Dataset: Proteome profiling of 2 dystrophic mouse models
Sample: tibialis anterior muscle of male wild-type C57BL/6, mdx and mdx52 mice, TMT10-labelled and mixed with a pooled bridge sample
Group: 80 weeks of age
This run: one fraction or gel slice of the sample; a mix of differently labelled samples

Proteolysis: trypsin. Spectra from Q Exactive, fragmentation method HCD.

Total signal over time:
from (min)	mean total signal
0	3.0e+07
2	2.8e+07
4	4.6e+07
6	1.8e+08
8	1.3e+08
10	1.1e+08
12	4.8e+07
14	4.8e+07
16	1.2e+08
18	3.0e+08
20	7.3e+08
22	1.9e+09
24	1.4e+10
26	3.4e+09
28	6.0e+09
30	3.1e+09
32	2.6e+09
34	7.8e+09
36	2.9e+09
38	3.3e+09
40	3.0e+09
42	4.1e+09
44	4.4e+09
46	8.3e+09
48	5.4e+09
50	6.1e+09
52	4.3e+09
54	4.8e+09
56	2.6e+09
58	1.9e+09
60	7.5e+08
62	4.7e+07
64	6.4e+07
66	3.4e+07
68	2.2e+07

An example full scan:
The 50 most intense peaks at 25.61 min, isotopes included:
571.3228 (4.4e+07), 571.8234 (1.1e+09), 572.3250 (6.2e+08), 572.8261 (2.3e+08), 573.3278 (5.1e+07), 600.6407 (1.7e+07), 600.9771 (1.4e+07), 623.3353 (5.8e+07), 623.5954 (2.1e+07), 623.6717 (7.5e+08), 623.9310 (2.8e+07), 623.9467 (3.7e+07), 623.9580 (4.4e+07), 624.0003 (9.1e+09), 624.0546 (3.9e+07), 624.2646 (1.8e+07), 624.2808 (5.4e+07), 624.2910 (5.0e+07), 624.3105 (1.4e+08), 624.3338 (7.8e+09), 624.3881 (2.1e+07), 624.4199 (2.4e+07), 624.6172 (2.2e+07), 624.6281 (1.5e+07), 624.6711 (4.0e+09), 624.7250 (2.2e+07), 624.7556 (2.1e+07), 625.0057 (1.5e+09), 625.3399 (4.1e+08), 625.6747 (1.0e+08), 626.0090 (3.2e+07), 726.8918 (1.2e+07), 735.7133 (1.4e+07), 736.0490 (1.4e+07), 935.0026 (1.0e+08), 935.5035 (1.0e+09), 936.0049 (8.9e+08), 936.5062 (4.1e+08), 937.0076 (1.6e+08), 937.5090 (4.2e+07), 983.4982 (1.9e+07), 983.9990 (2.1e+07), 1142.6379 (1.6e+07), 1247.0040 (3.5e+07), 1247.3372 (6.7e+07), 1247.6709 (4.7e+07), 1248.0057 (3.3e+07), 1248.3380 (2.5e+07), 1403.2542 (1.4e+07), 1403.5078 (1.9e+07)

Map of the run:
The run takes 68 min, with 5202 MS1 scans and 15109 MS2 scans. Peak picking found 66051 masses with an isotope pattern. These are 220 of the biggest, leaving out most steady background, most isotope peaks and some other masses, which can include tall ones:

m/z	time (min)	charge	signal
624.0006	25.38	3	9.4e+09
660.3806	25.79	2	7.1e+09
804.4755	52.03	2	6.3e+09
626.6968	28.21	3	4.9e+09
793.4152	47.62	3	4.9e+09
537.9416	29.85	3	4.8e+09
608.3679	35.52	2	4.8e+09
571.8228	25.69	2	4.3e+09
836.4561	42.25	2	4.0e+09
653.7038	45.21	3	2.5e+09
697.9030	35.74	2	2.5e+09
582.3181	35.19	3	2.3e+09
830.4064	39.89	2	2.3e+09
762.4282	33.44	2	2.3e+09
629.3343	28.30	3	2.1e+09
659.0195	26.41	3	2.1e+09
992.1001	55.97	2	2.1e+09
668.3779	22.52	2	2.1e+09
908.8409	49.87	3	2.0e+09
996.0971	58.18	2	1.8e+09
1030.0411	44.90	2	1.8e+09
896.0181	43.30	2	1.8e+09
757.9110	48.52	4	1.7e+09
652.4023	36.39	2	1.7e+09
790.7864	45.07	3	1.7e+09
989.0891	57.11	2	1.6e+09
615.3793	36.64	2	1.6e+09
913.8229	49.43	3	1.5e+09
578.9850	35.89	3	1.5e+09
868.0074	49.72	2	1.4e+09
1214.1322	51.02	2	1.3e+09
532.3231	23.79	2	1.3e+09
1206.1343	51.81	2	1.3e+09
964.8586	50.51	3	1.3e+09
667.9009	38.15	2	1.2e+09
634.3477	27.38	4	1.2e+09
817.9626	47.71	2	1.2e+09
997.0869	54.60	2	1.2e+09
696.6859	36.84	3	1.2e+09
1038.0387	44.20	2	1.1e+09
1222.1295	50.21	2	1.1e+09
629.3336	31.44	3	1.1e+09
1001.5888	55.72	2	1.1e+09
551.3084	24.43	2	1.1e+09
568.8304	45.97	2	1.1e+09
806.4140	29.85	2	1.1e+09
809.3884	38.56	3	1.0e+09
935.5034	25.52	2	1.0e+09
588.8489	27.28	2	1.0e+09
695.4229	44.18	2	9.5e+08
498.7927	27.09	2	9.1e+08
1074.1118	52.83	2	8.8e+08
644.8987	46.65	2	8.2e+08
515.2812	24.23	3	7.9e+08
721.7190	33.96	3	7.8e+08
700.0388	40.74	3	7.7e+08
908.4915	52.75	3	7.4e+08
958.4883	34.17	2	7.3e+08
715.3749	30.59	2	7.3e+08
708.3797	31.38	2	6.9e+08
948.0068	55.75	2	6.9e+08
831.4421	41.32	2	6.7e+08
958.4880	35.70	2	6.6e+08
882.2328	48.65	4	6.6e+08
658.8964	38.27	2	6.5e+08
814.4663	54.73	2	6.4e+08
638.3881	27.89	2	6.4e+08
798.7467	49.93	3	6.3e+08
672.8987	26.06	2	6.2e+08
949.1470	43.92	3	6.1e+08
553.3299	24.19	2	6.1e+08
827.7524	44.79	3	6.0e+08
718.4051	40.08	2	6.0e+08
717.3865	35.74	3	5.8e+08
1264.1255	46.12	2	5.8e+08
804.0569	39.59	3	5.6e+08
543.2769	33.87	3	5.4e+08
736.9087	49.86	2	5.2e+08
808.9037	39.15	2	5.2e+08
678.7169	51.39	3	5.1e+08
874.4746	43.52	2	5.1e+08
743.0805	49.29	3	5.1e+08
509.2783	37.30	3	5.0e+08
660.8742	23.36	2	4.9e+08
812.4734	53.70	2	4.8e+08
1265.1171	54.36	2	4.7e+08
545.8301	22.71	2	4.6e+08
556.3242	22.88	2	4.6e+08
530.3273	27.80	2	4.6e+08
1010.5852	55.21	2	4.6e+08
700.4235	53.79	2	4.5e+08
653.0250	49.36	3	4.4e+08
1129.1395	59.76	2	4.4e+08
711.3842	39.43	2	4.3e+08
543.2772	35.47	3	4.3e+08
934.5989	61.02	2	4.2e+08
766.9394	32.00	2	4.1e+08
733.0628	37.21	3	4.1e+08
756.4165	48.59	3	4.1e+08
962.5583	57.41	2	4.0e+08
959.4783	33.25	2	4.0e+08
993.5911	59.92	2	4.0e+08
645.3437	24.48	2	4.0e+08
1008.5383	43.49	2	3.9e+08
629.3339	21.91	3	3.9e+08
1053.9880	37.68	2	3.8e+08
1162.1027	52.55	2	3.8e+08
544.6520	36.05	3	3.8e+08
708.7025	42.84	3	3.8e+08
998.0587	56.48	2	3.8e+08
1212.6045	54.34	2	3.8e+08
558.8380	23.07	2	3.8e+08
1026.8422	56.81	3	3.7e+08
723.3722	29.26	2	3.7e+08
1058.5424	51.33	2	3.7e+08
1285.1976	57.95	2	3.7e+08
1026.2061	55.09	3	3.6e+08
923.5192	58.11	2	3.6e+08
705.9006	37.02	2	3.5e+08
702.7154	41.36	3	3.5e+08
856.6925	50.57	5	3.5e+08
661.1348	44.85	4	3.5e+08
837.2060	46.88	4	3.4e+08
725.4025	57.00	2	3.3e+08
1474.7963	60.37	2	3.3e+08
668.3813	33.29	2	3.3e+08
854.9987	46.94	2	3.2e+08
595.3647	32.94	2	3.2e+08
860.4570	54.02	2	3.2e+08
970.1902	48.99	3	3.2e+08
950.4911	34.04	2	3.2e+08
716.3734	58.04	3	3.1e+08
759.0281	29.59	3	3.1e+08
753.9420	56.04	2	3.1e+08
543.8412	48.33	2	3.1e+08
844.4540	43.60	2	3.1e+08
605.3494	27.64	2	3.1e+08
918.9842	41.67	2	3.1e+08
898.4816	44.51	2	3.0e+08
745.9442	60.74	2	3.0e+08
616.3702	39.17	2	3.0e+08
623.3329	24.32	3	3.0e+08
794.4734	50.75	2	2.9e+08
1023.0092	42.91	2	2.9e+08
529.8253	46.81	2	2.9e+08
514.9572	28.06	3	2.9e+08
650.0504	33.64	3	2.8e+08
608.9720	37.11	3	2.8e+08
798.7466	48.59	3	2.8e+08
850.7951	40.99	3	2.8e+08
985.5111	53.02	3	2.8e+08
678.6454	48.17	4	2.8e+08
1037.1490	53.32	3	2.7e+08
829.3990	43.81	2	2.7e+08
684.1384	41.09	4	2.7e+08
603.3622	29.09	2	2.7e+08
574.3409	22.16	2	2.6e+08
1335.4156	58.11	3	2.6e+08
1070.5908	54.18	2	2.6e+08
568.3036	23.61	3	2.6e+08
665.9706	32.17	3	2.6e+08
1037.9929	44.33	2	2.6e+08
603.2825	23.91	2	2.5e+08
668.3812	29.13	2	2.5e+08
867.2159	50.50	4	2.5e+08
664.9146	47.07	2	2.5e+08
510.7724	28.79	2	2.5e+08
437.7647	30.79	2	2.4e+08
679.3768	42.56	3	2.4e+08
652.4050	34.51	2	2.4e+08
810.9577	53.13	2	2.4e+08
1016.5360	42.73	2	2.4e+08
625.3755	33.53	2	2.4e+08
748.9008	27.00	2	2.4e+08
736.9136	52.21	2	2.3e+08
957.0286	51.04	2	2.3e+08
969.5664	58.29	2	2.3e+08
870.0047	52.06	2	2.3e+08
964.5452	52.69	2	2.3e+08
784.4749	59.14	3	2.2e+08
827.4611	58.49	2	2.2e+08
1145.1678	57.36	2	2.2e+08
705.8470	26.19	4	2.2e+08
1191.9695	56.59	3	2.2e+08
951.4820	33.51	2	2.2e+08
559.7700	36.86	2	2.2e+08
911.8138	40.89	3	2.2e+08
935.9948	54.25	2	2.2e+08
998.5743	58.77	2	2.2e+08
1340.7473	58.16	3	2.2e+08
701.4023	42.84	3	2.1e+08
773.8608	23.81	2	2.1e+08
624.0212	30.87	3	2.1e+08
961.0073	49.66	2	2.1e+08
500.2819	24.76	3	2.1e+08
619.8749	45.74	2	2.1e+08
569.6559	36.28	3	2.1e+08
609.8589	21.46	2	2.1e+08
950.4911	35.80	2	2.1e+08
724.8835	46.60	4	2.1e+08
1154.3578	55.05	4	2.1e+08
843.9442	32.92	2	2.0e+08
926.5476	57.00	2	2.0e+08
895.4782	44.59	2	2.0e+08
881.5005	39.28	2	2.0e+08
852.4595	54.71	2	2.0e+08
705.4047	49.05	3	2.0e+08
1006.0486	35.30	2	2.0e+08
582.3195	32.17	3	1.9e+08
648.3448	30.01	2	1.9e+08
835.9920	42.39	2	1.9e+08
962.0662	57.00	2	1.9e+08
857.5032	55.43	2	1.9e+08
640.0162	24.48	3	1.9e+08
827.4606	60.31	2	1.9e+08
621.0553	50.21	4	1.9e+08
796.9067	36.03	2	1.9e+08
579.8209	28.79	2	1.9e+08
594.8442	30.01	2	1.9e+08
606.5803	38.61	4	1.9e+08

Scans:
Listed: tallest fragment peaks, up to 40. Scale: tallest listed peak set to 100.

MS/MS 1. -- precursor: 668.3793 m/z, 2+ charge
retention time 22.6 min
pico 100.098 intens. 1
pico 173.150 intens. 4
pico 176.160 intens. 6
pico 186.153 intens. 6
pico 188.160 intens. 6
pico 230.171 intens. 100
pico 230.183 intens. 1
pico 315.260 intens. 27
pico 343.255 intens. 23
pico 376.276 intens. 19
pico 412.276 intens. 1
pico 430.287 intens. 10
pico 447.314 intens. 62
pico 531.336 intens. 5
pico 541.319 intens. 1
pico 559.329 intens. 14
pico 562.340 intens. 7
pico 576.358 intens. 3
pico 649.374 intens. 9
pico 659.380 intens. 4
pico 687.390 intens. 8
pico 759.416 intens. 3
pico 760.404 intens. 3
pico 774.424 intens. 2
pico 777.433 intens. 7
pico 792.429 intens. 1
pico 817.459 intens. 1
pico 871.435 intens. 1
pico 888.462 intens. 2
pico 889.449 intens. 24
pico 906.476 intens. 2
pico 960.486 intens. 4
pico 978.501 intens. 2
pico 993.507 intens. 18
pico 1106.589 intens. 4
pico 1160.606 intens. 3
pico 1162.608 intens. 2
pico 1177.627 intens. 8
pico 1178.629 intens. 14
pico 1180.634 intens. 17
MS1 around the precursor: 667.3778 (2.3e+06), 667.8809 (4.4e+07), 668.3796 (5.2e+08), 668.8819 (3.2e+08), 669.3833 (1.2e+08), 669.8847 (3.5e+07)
Ion assignments: whole tag (230.17) | a1 (315.26) | b1 (343.26) | y1 (376.28) | b2-H2O (412.28) | b2 (430.29) | y2 (447.31) | a3 (531.34) | b3-H2O (541.32) | b3 (559.33) | y3 (562.34) | y4 (649.37) | parent-H2O^2+ (659.38) | b4 (687.39) | y5-H2O (759.42) | y5-NH3 (760.40) | b5 (774.42) | y5 (777.43) | b6-H2O (871.44) | y6-H2O (888.46) | b6 (889.45) | y6 (906.48) | b7 (960.49) | y7 (993.51)
Sequence: (tmt)-ISEQSDAK(tmt) (0.99)
Protein: ATP synthase F(1) complex subunit alpha, mitochondrial (Atp5f1a, Q03265)

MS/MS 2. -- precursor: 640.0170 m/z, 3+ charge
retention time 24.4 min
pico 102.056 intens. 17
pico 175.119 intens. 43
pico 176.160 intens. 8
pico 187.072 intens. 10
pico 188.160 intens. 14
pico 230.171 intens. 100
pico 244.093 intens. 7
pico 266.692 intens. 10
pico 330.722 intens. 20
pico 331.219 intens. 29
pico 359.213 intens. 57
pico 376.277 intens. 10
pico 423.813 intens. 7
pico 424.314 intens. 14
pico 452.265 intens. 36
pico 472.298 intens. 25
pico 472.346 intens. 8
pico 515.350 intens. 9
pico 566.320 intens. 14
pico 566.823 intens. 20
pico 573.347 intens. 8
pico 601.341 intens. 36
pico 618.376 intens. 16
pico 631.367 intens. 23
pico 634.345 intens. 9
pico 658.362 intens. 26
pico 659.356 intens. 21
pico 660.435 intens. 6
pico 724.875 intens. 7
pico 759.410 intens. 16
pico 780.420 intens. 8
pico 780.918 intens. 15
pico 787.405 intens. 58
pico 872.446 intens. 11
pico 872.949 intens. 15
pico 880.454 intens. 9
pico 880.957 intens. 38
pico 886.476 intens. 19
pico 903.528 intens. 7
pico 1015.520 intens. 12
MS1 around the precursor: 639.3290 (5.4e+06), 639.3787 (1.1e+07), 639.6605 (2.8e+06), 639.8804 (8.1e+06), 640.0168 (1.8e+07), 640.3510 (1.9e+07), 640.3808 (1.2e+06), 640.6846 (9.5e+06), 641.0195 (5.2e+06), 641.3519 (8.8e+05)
Ion assignments: imm E (102.06) | y1 (175.12) | internal EG (187.07) | whole tag (230.17) | internal EN (244.09) | y2^2+ (266.69) | y3^2+ (330.72) | a1 (331.22) | b1 (359.21) | y5^2+ (452.27) | b2 (472.30) | y2-NH3 (515.35) | y7^2+ (566.32) | a3 (573.35) | b3 (601.34) | parent-NH3^3+ (634.35) | b4 (658.36) | y9^2+ (659.36) | y3 (660.44) | a5 (759.41) | y11^2+ (780.42) | b5 (787.41) | b6 (886.48) | y5 (903.53) | b7 (1015.52)
Sequence: (tmt)-ELEGEVENEQK(tmt)R (0.99)
Protein: Myosin-1 (Myh1, Q5SX40) (or a close relative)

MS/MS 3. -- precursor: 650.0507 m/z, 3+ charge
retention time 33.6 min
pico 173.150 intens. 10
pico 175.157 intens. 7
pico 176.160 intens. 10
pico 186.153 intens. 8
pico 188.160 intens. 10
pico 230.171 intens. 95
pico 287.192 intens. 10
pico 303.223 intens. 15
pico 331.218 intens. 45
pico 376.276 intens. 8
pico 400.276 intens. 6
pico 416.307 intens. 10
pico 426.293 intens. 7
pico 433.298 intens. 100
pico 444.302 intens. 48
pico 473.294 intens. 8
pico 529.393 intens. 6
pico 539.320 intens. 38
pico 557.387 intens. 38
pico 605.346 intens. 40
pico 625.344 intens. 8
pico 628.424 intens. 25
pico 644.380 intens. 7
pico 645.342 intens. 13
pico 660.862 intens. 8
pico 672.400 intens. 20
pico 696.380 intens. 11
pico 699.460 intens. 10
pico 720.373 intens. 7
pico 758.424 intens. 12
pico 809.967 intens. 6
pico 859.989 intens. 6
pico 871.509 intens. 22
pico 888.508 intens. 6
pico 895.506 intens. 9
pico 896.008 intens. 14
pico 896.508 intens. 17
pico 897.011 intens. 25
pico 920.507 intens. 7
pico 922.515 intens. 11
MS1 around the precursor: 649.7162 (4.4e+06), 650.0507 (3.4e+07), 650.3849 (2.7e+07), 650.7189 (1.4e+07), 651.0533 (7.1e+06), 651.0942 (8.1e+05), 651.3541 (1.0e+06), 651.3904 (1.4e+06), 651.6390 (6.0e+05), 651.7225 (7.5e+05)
Ion assignments: whole tag (230.17) | a1 (303.22) | b1 (331.22) | y1 (376.28) | a2 (416.31) | b2-H2O (426.29) | y2 (433.30) | b2 (444.30) | internal DK(tmt) (473.29) | a3 (529.39) | y6^2+ (539.32) | b3 (557.39) | y4 (605.35) | y8^2+ (625.34) | b4 (628.42) | parent-NH3^3+ (644.38) | internal GDK(tmt)D (645.34) | y9^2+ (660.86) | b9^2+ (672.40) | y10^2+ (696.38) | b5 (699.46) | y5 (720.37) | b11^2+ (758.42) | b7 (871.51)
Sequence: (tmt)-TLLAAGDK(tmt)DGDGK(tmt) (0.99)
Protein: Parvalbumin alpha (Pvalb, P32848)

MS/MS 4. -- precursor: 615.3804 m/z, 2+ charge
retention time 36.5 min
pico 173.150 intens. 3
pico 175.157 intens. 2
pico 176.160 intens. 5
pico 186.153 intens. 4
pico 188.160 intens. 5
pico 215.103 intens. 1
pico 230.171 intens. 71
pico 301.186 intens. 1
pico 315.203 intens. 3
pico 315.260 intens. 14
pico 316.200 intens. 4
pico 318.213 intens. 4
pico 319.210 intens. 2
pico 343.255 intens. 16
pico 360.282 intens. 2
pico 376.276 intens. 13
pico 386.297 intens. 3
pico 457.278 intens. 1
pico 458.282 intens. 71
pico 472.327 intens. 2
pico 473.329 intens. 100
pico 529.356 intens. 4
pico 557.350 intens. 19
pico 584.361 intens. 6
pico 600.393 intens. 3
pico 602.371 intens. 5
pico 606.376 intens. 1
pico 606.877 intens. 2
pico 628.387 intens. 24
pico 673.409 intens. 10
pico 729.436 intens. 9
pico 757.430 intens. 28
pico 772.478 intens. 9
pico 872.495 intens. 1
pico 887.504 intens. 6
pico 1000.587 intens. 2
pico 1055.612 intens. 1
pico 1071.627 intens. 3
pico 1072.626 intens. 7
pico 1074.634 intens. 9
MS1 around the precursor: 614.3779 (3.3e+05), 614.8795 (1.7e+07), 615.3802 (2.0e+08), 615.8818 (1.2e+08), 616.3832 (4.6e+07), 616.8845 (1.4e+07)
Ion assignments: internal DV (215.10) | whole tag (230.17) | a1 (315.26) | b1 (343.26) | y1 (376.28) | b2 (458.28) | y2 (473.33) | a3 (529.36) | b3 (557.35) | y3-H2O (584.36) | a4 (600.39) | y3 (602.37) | parent-H2O^2+ (606.38) | parent-H2O^2+ isotope (606.88) | b4 (628.39) | y4 (673.41) | a5 (729.44) | b5 (757.43) | y5 (772.48) | y6 (887.50)
Sequence: (tmt)-LDVAEPK(tmt) (0.99)
Protein: Obscurin (Obscn, A2AAJ9)

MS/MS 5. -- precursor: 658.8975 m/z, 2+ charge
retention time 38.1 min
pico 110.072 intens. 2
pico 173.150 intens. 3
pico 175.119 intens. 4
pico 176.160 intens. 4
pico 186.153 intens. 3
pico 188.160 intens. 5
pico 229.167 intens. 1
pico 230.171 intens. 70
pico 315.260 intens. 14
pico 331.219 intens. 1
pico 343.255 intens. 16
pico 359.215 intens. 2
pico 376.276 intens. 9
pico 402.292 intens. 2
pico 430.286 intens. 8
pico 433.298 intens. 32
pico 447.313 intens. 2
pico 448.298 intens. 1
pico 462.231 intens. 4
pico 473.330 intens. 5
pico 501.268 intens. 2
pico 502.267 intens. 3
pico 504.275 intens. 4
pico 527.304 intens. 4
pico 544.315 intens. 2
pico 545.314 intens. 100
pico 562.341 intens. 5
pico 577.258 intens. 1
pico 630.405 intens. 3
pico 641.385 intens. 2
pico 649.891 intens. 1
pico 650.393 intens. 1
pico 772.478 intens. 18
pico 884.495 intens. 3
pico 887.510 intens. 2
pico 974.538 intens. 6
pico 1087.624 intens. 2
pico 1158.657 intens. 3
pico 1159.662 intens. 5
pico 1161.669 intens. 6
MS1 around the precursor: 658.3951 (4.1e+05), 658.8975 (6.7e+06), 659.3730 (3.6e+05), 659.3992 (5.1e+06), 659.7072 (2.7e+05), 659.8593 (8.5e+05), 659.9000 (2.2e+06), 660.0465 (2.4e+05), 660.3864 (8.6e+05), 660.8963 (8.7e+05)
Ion assignments: whole tag (230.17) | a1 (315.26) | b1 (343.26) | y1 (376.28) | a2 (402.29) | b2 (430.29) | y2 (433.30) | b3-H2O (527.30) | b3 (545.31) | y3 (562.34) | y4-H2O (641.39) | parent-H2O^2+ (649.89) | parent-H2O^2+ isotope (650.39) | y5 (772.48) | b6 (884.50) | y6 (887.51) | y7 (974.54)
Sequence: (tmt)-LSDIPEGK(tmt) (0.99)
Protein: Cytochrome b-c1 complex subunit Rieske, mitochondrial (Uqcrfs1, Q9CR68)

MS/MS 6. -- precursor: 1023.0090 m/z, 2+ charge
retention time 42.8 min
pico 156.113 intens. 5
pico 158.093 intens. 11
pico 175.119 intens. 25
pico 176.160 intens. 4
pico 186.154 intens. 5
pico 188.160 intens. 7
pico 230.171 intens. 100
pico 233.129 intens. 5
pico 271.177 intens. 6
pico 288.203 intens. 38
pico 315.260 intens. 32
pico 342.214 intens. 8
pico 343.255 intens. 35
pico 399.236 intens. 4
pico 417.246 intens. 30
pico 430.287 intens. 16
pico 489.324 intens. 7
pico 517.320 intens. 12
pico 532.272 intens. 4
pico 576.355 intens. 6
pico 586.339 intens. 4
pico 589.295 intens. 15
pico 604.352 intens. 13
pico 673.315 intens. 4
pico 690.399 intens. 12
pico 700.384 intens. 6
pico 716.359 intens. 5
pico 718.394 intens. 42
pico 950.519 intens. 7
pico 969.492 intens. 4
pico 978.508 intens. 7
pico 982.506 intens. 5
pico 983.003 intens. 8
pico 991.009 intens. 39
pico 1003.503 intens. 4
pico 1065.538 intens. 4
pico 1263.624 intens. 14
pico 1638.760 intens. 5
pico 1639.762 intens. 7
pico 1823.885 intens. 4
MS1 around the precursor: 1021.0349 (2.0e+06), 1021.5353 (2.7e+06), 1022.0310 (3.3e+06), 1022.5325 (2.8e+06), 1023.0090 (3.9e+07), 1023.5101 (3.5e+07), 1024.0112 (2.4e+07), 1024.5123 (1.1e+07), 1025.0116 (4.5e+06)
Ion assignments: y1-NH3 (158.09) | y1 (175.12) | whole tag (230.17) | y2-NH3 (271.18) | y2 (288.20) | a1 (315.26) | b1 (343.26) | y3-H2O (399.24) | y3 (417.25) | b2 (430.29) | a3 (489.32) | b3 (517.32) | y4 (532.27) | a4 (576.36) | b4-H2O (586.34) | b4 (604.35) | a5 (690.40) | b5-H2O (700.38) | y6-CH4SO (716.36) | b5 (718.39) | a7 (950.52) | b7 (978.51) | parent-CH4SO^2+ (991.01) | y9-CH4SO (1003.50) | b8 (1065.54) | y11-CH4SO (1263.62) | y15-CH4SO (1638.76) | y15-CH4SO isotope (1639.76)
Sequence: (tmt)-ISSSNPYSTVTM(ox)DELR (0.99)
Protein: Alpha-actinin-2 (Actn2, Q9JI91)

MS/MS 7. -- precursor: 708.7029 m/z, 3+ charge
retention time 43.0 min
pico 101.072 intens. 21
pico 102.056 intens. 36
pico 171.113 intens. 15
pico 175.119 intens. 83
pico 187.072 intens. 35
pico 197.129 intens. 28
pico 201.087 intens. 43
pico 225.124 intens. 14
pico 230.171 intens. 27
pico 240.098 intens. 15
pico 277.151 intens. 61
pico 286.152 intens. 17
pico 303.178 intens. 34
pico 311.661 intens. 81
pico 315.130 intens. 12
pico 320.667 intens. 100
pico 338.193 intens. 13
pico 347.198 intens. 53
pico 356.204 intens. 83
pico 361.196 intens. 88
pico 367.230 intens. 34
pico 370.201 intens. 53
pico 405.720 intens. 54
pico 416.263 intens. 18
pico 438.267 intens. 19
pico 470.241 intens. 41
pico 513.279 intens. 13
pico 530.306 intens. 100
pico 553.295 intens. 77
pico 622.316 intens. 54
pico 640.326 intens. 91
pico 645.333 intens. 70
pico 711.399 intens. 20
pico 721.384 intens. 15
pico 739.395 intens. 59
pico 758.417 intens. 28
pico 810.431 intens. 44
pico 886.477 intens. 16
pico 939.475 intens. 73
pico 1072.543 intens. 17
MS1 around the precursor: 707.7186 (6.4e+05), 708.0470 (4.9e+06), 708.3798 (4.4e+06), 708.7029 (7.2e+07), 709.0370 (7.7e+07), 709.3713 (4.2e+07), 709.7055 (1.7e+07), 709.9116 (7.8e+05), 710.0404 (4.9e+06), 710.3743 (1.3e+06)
Ion assignments: imm Q (101.07) | imm E (102.06) | internal VA (171.11) | y1 (175.12) | internal AD (187.07) | internal AE (201.09) | whole tag (230.17) | b3^2+ (277.15) | y2-NH3 (286.15) | y2 (303.18) | b4-H2O^2+ (311.66) | internal GEQ (315.13) | b4^2+ (320.67) | b5-H2O^2+ (361.20) | b1 (367.23) | b5^2+ (370.20) | b6^2+ (405.72) | y3 (416.26) | b2 (438.27) | b7^2+ (470.24) | y4-NH3 (513.28) | y4 (530.31) | b3 (553.30) | b4-H2O (622.32) | b4 (640.33) | y5 (645.33) | a5 (711.40) | b5-H2O (721.38) | b5 (739.40) | y6 (758.42) | b6 (810.43) | y7 (886.48) | b7 (939.48) | y9 (1072.54)
Sequence: (tmt)-HADSVAELGEQIDNLQR (0.99)
Protein: Myosin-4 (Myh4, Q5SX39) (or a close relative)

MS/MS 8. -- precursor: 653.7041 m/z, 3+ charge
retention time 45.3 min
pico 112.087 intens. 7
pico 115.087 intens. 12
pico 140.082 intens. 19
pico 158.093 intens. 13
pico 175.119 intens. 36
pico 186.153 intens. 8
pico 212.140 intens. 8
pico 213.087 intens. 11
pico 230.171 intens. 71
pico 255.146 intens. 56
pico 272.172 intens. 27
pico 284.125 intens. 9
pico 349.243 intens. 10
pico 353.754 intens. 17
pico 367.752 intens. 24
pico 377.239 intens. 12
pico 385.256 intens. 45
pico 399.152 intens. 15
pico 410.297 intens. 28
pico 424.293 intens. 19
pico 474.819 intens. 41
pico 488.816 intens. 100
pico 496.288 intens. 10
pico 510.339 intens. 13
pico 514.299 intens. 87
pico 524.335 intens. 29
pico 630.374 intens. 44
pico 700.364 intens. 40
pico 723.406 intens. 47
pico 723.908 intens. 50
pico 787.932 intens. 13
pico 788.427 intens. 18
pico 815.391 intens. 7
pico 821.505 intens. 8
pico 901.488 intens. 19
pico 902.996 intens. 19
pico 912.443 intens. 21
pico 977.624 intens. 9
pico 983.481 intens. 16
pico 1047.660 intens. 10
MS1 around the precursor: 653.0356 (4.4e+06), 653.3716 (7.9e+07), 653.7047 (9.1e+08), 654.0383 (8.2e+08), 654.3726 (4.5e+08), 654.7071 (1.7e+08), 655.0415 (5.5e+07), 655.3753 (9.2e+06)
Ion assignments: imm R-NH3 (112.09) | y1-NH3 (158.09) | y1 (175.12) | internal PD (213.09) | whole tag (230.17) | y2-NH3 (255.15) | y2 (272.17) | internal APD (284.13) | a1 (349.24) | b2^2+ (367.75) | b1 (377.24) | y3 (385.26) | internal PDAD (399.15) | b3^2+ (424.29) | b4^2+ (488.82) | y4-H2O (496.29) | y4 (514.30) | b5^2+ (524.34) | b7^2+ (630.37) | y6 (700.36) | b9^2+ (723.41) | b9^2+ isotope (723.91) | b10^2+ (787.93) | b10^2+ isotope (788.43) | y7 (815.39) | y8 (912.44) | y9 (983.48) | b5 (1047.66)
Sequence: (tmt)-FK(tmt)LEAPDADELPR (0.99)
Protein: Aconitate hydratase, mitochondrial (Aco2, Q99KI0)

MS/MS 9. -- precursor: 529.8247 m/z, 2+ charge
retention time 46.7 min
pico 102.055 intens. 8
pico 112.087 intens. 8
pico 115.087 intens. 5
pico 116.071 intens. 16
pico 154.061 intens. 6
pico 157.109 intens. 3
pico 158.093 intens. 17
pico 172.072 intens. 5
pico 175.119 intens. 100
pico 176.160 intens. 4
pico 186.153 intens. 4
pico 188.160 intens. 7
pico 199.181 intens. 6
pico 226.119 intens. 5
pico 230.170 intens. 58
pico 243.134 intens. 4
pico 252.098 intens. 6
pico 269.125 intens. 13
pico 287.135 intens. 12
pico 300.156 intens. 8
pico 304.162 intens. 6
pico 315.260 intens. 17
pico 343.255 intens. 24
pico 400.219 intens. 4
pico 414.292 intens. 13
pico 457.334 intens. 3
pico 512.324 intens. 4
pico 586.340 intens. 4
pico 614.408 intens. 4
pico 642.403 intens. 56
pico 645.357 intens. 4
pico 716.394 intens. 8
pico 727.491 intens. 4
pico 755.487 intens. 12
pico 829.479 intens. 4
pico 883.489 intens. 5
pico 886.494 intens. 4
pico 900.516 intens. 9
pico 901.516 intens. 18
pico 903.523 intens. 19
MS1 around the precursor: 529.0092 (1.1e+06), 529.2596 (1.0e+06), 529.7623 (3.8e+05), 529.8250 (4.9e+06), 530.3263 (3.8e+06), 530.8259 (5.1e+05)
Ion assignments: imm E (102.06) | imm R-NH3 (112.09) | y1-H2O (157.11) | y1-NH3 (158.09) | y1 (175.12) | whole tag (230.17) | internal IE (243.13) | y2-NH3 (287.14) | internal ADL (300.16) | y2 (304.16) | a1 (315.26) | b1 (343.26) | y3-NH3 (400.22) | b2 (414.29) | y4-H2O (512.32) | a4 (614.41) | b4 (642.40) | y5 (645.36) | y6 (716.39) | a5 (727.49) | b5 (755.49)
Sequence: (tmt)-LADLIER (0.80); else (tmt)-IADIIER (0.10)
Protein: Aldehyde dehydrogenase, mitochondrial (Aldh2, P47738) (or a close relative)

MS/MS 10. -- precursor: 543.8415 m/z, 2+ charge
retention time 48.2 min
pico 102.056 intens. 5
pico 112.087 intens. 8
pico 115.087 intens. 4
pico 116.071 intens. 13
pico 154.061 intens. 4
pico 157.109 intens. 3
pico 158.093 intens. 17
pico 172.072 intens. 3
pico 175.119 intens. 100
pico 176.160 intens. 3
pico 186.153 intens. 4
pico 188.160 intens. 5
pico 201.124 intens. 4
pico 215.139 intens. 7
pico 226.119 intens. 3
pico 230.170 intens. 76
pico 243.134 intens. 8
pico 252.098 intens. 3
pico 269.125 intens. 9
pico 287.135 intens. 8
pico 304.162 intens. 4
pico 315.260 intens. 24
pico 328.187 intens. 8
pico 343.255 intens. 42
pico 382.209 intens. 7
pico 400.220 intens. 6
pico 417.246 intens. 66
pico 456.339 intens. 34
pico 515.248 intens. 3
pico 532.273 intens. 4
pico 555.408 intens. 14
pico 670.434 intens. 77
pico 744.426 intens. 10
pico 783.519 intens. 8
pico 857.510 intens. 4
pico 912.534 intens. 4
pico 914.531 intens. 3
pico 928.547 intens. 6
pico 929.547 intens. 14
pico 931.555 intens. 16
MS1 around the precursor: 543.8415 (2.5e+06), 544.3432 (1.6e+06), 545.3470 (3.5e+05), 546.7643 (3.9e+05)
Ion assignments: imm E (102.06) | imm R-NH3 (112.09) | y1-H2O (157.11) | y1-NH3 (158.09) | y1 (175.12) | internal LE-CO (215.14) | whole tag (230.17) | internal LE (243.13) | y2-NH3 (287.14) | y2 (304.16) | a1 (315.26) | internal LVD (328.19) | b1 (343.26) | y3-NH3 (400.22) | y3 (417.25) | b2 (456.34) | y4-NH3 (515.25) | y4 (532.27) | b3 (555.41) | b4 (670.43) | y6 (744.43) | b5 (783.52)
Sequence: (tmt)-ILVDLER (0.98)
Protein: Glycogen phosphorylase, muscle form (Pygm, Q9WUB3)

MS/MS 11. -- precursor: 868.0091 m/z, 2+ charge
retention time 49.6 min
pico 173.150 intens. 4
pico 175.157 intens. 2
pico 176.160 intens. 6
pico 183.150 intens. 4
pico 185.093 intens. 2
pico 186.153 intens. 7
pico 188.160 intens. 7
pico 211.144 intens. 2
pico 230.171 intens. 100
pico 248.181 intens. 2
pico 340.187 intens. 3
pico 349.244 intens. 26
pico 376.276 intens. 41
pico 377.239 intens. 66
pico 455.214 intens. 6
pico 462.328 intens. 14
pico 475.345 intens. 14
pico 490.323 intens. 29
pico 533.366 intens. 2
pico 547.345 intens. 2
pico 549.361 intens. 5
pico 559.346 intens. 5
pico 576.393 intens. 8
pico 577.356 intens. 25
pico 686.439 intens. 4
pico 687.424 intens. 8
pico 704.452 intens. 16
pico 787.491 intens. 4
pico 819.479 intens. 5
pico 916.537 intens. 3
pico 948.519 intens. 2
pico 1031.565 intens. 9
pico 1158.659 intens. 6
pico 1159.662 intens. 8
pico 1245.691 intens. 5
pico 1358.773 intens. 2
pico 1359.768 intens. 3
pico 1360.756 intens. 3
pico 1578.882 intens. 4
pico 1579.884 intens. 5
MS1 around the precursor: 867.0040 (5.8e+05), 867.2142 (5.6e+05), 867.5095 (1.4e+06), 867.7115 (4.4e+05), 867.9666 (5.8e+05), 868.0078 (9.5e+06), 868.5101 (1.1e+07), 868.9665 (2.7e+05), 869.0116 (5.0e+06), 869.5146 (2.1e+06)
Ion assignments: internal PL-CO (183.15) | internal SP (185.09) | internal PL (211.14) | whole tag (230.17) | internal PLE (340.19) | a1 (349.24) | y1 (376.28) | b1 (377.24) | internal PLED (455.21) | a2 (462.33) | y2 (475.35) | b2 (490.32) | a3 (549.36) | b3-H2O (559.35) | y3 (576.39) | b3 (577.36) | y4-H2O (686.44) | y4-NH3 (687.42) | y4 (704.45) | b5 (787.49) | y5 (819.48) | b6 (916.54) | y6 (948.52) | b7 (1031.57) | y8 (1158.66) | y9 (1245.69) | y10 (1358.77) | y10 isotope (1359.77)
Sequence: (tmt)-FISPLEDQTVK(tmt) (0.99)
Protein: Titin (Ttn, A2ASS6)

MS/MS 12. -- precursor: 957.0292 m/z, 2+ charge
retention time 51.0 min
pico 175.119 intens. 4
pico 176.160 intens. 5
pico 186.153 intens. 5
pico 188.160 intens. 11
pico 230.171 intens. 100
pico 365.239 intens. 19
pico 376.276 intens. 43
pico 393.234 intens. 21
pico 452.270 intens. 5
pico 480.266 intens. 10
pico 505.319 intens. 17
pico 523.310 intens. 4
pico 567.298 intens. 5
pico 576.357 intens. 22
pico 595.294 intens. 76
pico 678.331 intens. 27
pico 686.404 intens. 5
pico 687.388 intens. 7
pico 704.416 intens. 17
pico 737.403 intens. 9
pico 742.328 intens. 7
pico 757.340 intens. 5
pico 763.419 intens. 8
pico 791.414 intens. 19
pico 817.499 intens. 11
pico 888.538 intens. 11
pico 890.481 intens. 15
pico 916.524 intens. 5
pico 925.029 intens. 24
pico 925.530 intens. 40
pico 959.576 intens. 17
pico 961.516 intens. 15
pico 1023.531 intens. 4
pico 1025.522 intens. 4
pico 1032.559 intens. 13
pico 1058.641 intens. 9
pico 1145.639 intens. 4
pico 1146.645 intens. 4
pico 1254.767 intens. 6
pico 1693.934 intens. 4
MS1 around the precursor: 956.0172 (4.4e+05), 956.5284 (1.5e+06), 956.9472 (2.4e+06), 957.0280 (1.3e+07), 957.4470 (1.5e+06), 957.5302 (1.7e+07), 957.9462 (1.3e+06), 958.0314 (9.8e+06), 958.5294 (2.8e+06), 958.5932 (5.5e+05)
Ion assignments: whole tag (230.17) | a1 (365.24) | y1 (376.28) | b1 (393.23) | a2 (452.27) | b2 (480.27) | y2 (505.32) | a3 (567.30) | y3 (576.36) | b3 (595.29) | b4-CH4SO (678.33) | y4-H2O (686.40) | y4-NH3 (687.39) | y4 (704.42) | b4 (742.33) | b5-CH4SO (791.41) | y5 (817.50) | y6 (888.54) | b6-CH4SO (890.48) | parent-CH4SO^2+ (925.03) | parent-CH4SO^2+ isotope (925.53) | y7 (959.58) | b7-CH4SO (961.52) | b7 (1025.52) | b8-CH4SO (1032.56) | y8 (1058.64) | b9-CH4SO (1145.64) | b9-CH4SO isotope (1146.65) | y10-CH4SO (1254.77)
Sequence: (tmt)-YSDM(ox)IVAAIQAEK(tmt) (0.99)
Protein: Histone H1.0 (H1-0, P10922)

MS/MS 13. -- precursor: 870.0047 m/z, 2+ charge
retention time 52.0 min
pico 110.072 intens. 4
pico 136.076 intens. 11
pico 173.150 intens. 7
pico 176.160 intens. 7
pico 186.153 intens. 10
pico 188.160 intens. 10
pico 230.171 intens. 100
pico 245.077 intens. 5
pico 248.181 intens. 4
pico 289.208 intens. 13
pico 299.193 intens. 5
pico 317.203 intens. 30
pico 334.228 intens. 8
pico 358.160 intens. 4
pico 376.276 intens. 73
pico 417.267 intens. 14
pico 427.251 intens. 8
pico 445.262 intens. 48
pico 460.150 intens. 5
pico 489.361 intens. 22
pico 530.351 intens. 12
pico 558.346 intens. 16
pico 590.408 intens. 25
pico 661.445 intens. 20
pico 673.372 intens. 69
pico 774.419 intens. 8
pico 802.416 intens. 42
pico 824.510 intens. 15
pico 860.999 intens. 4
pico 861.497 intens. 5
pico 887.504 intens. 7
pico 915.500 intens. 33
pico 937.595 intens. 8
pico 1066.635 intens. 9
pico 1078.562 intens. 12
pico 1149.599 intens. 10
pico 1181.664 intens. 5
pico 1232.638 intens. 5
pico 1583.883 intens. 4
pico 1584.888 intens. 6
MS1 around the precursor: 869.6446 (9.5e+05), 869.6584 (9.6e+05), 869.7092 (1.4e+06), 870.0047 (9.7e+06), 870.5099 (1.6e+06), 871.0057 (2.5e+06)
Ion assignments: imm Y (136.08) | whole tag (230.17) | internal DE (245.08) | a1 (289.21) | b1 (317.20) | internal IDE (358.16) | y1 (376.28) | a2 (417.27) | b2-H2O (427.25) | b2 (445.26) | y2 (489.36) | a3 (530.35) | b3 (558.35) | y3 (590.41) | y4 (661.45) | b4 (673.37) | a5 (774.42) | b5 (802.42) | y5 (824.51) | parent-H2O^2+ (861.00) | parent-NH3^2+ (861.50) | a6 (887.50) | b6 (915.50) | y6 (937.60) | y7 (1066.64) | b7 (1078.56) | b8 (1149.60) | y8 (1181.66) | b9-H2O (1232.64)
Sequence: (tmt)-SQIDELYATIK(tmt) (0.99)
Protein: Long-chain-fatty-acid--CoA ligase 1 (Acsl1, P41216)

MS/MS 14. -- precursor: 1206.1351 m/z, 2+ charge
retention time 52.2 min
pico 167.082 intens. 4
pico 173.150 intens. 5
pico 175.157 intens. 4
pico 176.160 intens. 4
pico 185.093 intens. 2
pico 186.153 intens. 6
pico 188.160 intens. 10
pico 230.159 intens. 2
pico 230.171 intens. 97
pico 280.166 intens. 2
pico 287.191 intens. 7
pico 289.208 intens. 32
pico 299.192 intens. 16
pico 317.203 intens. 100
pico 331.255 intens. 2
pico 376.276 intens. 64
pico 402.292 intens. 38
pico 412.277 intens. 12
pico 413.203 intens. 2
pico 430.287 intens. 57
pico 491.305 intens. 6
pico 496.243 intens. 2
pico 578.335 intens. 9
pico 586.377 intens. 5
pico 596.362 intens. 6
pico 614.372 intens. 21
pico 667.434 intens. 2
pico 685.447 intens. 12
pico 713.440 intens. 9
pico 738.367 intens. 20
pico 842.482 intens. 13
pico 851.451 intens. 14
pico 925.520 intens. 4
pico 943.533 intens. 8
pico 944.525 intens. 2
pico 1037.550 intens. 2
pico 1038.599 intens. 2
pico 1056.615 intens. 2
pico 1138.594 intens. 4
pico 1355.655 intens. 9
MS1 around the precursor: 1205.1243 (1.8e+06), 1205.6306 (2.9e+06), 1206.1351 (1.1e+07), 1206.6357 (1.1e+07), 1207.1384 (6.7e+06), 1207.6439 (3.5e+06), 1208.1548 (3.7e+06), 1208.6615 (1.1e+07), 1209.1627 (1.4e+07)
Ion assignments: internal PS-H2O (167.08) | internal PS (185.09) | whole tag (230.17) | a1 (289.21) | b1 (317.20) | y1 (376.28) | a2 (402.29) | b2-H2O (412.28) | internal PSVE (413.20) | b2 (430.29) | y2 (491.31) | y3 (578.34) | a4 (586.38) | b4-H2O (596.36) | b4 (614.37) | a5 (685.45) | b5 (713.44) | y4 (738.37) | b6 (842.48) | y5 (851.45) | b7-H2O (925.52) | b7 (943.53) | y7 (1037.55) | b8-H2O (1038.60) | b8 (1056.62) | y8 (1138.59) | y10 (1355.66)
Sequence: (tmt)-SLPSVETLGC(cam)TSVIC(cam)SDK(tmt) (0.99)
Protein: Sarcoplasmic/endoplasmic reticulum calcium ATPase 1 (Atp2a1, Q8R429) (or a close relative)

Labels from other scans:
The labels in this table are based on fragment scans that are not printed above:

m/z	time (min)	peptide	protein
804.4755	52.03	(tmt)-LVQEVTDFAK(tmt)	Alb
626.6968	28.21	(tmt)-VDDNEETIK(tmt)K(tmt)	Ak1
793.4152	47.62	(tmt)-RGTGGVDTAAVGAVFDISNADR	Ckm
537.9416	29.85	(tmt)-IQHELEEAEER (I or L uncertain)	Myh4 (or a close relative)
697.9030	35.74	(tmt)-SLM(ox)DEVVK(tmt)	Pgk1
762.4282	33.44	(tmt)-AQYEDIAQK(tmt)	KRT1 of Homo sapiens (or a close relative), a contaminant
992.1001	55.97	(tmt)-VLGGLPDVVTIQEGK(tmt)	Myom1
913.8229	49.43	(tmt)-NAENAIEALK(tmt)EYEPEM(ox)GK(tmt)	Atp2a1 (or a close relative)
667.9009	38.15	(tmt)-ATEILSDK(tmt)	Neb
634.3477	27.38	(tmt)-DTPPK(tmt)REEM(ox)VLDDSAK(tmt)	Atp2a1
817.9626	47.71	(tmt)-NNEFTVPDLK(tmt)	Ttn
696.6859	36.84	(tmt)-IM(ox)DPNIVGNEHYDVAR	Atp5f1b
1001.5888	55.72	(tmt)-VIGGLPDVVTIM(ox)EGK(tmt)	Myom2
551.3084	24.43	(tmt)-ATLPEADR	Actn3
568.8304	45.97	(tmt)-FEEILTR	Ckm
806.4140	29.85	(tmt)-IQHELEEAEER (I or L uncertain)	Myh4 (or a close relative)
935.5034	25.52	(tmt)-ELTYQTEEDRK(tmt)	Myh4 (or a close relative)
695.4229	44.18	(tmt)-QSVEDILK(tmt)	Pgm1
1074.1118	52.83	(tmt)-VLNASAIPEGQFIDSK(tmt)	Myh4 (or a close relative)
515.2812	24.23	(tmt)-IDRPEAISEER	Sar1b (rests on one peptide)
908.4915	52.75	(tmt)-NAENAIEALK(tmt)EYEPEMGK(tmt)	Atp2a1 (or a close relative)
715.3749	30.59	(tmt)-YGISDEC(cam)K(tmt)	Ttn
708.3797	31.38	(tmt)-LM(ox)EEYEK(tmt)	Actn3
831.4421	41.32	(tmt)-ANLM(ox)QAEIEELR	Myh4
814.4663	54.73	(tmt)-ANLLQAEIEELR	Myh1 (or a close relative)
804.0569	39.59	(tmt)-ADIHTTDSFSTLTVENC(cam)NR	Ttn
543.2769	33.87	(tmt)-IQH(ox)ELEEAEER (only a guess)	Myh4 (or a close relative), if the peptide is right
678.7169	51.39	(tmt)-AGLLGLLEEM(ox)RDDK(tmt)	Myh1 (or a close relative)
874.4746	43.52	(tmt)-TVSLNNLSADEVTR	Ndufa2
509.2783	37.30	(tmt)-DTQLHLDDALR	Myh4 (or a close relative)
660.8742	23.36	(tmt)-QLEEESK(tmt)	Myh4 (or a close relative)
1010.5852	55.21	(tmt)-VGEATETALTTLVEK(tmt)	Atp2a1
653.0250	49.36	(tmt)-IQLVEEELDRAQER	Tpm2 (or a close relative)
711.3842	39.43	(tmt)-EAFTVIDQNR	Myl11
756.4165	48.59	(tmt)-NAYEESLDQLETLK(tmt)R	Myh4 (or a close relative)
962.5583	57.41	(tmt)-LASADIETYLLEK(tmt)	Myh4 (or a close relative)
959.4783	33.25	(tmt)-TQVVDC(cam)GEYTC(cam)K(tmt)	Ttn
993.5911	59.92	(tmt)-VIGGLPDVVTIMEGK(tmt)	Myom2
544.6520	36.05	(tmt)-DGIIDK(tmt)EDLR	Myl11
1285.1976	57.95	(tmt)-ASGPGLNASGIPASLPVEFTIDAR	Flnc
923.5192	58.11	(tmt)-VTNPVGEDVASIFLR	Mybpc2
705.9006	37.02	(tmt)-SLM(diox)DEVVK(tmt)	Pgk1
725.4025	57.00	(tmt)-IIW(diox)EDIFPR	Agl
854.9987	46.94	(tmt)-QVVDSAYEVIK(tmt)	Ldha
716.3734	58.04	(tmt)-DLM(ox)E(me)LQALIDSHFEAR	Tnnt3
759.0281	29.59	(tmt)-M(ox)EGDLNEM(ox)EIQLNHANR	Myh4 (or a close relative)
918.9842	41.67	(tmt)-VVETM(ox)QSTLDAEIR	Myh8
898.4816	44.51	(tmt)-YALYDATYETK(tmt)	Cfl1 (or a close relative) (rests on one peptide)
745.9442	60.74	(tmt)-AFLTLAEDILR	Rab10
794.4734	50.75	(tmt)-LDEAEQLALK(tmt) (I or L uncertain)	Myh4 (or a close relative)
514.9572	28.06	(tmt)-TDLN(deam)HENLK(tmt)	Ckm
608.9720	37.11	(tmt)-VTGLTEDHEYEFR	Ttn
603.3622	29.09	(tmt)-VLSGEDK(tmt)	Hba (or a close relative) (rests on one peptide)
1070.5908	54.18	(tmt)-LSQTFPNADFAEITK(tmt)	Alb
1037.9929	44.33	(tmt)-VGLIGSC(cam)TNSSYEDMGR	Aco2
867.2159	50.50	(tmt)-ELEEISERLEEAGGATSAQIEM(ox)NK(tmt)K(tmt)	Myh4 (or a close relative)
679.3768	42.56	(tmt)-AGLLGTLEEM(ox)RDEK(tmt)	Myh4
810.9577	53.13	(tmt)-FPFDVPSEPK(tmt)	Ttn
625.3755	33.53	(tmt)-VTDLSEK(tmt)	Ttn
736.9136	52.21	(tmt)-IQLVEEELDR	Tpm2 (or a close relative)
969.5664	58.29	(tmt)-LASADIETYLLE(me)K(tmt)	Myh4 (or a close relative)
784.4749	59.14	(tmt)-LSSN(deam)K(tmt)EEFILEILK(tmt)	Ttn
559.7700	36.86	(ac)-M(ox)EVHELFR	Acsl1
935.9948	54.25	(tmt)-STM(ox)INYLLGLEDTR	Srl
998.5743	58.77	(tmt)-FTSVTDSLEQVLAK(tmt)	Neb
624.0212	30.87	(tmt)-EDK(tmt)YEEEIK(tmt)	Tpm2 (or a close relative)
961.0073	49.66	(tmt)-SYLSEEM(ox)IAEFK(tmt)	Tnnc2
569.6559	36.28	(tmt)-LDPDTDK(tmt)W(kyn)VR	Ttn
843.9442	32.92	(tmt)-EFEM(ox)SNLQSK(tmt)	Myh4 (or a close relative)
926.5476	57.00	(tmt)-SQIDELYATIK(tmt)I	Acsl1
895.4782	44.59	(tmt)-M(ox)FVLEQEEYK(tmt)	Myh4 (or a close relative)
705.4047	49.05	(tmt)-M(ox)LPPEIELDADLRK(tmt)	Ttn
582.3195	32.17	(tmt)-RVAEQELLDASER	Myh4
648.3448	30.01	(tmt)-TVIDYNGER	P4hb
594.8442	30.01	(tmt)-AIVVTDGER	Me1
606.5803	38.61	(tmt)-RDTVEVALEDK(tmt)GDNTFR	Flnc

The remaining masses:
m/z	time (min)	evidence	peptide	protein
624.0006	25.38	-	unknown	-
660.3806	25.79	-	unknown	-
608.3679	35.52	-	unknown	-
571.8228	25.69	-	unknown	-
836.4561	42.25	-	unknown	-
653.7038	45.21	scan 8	(tmt)-FK(tmt)LEAPDADELPR	Aco2
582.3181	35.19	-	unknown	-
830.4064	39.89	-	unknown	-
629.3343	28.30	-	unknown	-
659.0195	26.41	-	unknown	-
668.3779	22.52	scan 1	(tmt)-ISEQSDAK(tmt)	Atp5f1a
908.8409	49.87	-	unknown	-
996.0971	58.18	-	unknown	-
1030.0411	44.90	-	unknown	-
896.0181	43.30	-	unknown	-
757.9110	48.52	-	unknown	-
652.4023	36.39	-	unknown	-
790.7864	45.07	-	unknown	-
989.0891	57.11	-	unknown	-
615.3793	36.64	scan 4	(tmt)-LDVAEPK(tmt)	Obscn
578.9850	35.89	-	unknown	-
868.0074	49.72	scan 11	(tmt)-FISPLEDQTVK(tmt)	Ttn
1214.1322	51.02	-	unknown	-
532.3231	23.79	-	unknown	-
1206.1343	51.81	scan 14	(tmt)-SLPSVETLGC(cam)TSVIC(cam)SDK(tmt)	Atp2a1 (or a close relative)
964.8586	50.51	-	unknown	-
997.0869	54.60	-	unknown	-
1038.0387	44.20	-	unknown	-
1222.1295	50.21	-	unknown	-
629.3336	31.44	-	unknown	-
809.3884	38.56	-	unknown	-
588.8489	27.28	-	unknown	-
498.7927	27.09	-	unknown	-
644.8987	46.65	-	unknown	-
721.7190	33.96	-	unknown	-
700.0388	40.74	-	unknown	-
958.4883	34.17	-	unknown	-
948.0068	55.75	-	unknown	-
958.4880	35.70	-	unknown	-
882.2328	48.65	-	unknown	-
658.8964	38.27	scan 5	(tmt)-LSDIPEGK(tmt)	Uqcrfs1
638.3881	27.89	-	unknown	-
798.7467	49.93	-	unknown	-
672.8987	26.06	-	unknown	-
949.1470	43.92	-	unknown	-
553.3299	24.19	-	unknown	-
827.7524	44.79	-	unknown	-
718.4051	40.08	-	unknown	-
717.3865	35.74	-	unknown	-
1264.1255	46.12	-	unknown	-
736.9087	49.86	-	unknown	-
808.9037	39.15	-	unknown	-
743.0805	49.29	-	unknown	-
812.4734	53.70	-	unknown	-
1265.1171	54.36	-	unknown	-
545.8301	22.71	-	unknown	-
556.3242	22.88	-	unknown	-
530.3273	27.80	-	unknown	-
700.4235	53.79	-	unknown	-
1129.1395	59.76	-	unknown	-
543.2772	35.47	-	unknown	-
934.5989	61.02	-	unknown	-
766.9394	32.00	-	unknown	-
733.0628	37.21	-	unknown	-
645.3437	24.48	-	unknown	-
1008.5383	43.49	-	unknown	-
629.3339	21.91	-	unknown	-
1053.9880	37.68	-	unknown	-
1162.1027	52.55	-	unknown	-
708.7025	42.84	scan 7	(tmt)-HADSVAELGEQIDNLQR	Myh4 (or a close relative)
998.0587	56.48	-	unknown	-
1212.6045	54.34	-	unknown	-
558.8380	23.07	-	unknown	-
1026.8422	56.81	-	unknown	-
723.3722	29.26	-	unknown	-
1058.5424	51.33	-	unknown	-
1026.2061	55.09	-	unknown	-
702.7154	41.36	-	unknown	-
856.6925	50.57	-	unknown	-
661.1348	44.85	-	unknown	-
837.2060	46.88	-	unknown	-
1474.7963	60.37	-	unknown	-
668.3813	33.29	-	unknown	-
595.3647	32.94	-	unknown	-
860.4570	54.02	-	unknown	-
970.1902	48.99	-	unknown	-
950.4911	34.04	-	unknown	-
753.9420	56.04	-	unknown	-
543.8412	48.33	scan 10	(tmt)-ILVDLER	Pygm
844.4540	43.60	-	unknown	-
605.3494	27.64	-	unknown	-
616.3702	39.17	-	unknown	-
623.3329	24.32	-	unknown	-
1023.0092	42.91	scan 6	(tmt)-ISSSNPYSTVTM(ox)DELR	Actn2
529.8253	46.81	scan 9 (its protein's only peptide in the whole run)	(tmt)-LADLIER (I or L uncertain)	Aldh2 (or a close relative) (rests on one peptide)
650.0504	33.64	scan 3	(tmt)-TLLAAGDK(tmt)DGDGK(tmt)	Pvalb
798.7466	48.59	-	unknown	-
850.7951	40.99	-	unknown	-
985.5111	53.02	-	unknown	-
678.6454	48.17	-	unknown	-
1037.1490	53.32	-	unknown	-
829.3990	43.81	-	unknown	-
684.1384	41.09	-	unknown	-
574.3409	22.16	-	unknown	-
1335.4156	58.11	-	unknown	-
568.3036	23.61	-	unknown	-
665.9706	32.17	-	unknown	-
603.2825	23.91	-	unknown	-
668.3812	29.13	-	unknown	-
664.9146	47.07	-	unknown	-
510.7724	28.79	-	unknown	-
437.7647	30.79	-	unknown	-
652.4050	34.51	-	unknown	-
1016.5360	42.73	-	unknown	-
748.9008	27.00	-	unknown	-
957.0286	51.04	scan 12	(tmt)-YSDM(ox)IVAAIQAEK(tmt)	H1-0
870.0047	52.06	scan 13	(tmt)-SQIDELYATIK(tmt)	Acsl1
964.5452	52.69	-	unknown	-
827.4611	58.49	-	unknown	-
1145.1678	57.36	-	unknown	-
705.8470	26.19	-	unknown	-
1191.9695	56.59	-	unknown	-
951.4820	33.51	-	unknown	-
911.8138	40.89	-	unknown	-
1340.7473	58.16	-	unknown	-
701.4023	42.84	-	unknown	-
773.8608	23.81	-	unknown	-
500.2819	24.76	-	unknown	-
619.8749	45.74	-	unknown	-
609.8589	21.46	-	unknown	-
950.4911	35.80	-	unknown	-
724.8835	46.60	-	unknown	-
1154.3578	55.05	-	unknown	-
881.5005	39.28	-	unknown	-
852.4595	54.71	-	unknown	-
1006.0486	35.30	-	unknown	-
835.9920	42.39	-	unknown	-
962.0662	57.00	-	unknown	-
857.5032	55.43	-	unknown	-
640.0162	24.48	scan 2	(tmt)-ELEGEVENEQK(tmt)R	Myh1 (or a close relative)
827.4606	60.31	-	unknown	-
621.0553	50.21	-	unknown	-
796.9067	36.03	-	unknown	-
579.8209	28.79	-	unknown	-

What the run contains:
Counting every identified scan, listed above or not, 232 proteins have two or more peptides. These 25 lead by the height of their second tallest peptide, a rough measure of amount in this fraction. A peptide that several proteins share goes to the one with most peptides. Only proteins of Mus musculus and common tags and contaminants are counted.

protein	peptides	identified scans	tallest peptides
Myosin-4 (Myh4, Q5SX39)	106	261	4.8e+09 3.0e+09 2.1e+09
Sarcoplasmic/endoplasmic reticulum calcium ATPase 1 (Atp2a1, Q8R429)	20	41	1.5e+09 1.3e+09 1.2e+09
Titin (Ttn, A2ASS6)	248	299	1.4e+09 1.2e+09 7.3e+08
Creatine kinase M-type (Ckm, P07310)	14	36	4.9e+09 1.1e+09 4.7e+08
Nebulin (Neb, A0A571BF58)	68	82	1.2e+09 7.0e+08 2.2e+08
Alpha-actinin-3 (Actn3, O88990)	21	25	1.1e+09 6.9e+08 8.1e+07
Myosin-1 (Myh1, Q5SX40)	35	64	4.2e+09 6.4e+08 5.1e+08
Myosin light chain 1/3, skeletal muscle isoform (Myl1, P05977)	11	18	1.6e+09 6.1e+08 1.5e+08
Actin, alpha skeletal muscle (Acta1, P68134)	13	25	6.9e+08 4.2e+08 4.1e+08
Myosin regulatory light chain 11 (Myl11, P97457)	16	26	4.3e+08 3.8e+08 1.0e+08
Aconitate hydratase, mitochondrial (Aco2, Q99KI0)	11	16	2.5e+09 2.6e+08 5.0e+07
Albumin (Alb, P07724)	9	13	6.3e+09 2.6e+08 9.2e+07
Tropomyosin beta chain (Tpm2, P58774)	18	33	4.4e+08 2.3e+08 2.1e+08
Long-chain-fatty-acid--CoA ligase 1 (Acsl1, P41216)	6	8	2.3e+08 2.2e+08 2.0e+08
Filamin-C (Flnc, Q8VHX6)	15	16	3.7e+08 1.9e+08 4.5e+07
Troponin C, skeletal muscle (Tnnc2, P20801)	6	13	2.1e+08 1.5e+08 6.5e+07
Glycogen phosphorylase, muscle form (Pygm, Q9WUB3)	19	25	3.1e+08 1.3e+08 9.5e+07
Beta-enolase (Eno3, P21550)	12	16	1.4e+08 1.3e+08 8.0e+07
Parvalbumin alpha (Pvalb, P32848)	3	8	2.8e+08 1.2e+08 1.4e+07
ATP synthase F(1) complex catalytic subunit beta, mitochondrial (Atp5f1b, P56480)	6	21	1.2e+09 1.1e+08 4.4e+07
Ryanodine receptor 1 (Ryr1, E9PZQ0)	16	18	1.5e+08 1.1e+08 4.7e+07
L-lactate dehydrogenase A chain (Ldha, P06151)	5	5	3.2e+08 1.1e+08 5.1e+07
Phosphorylase b kinase regulatory subunit beta (Phkb, Q7TSH2)	3	4	1.6e+08 1.1e+08 4.1e+07
Tropomyosin alpha-1 chain (Tpm1, P58771)	12	18	1.4e+08 9.4e+07 5.4e+07
Glyceraldehyde-3-phosphate dehydrogenase (Gapdh, P16858)	3	6	1.1e+08 9.2e+07 5.5e+06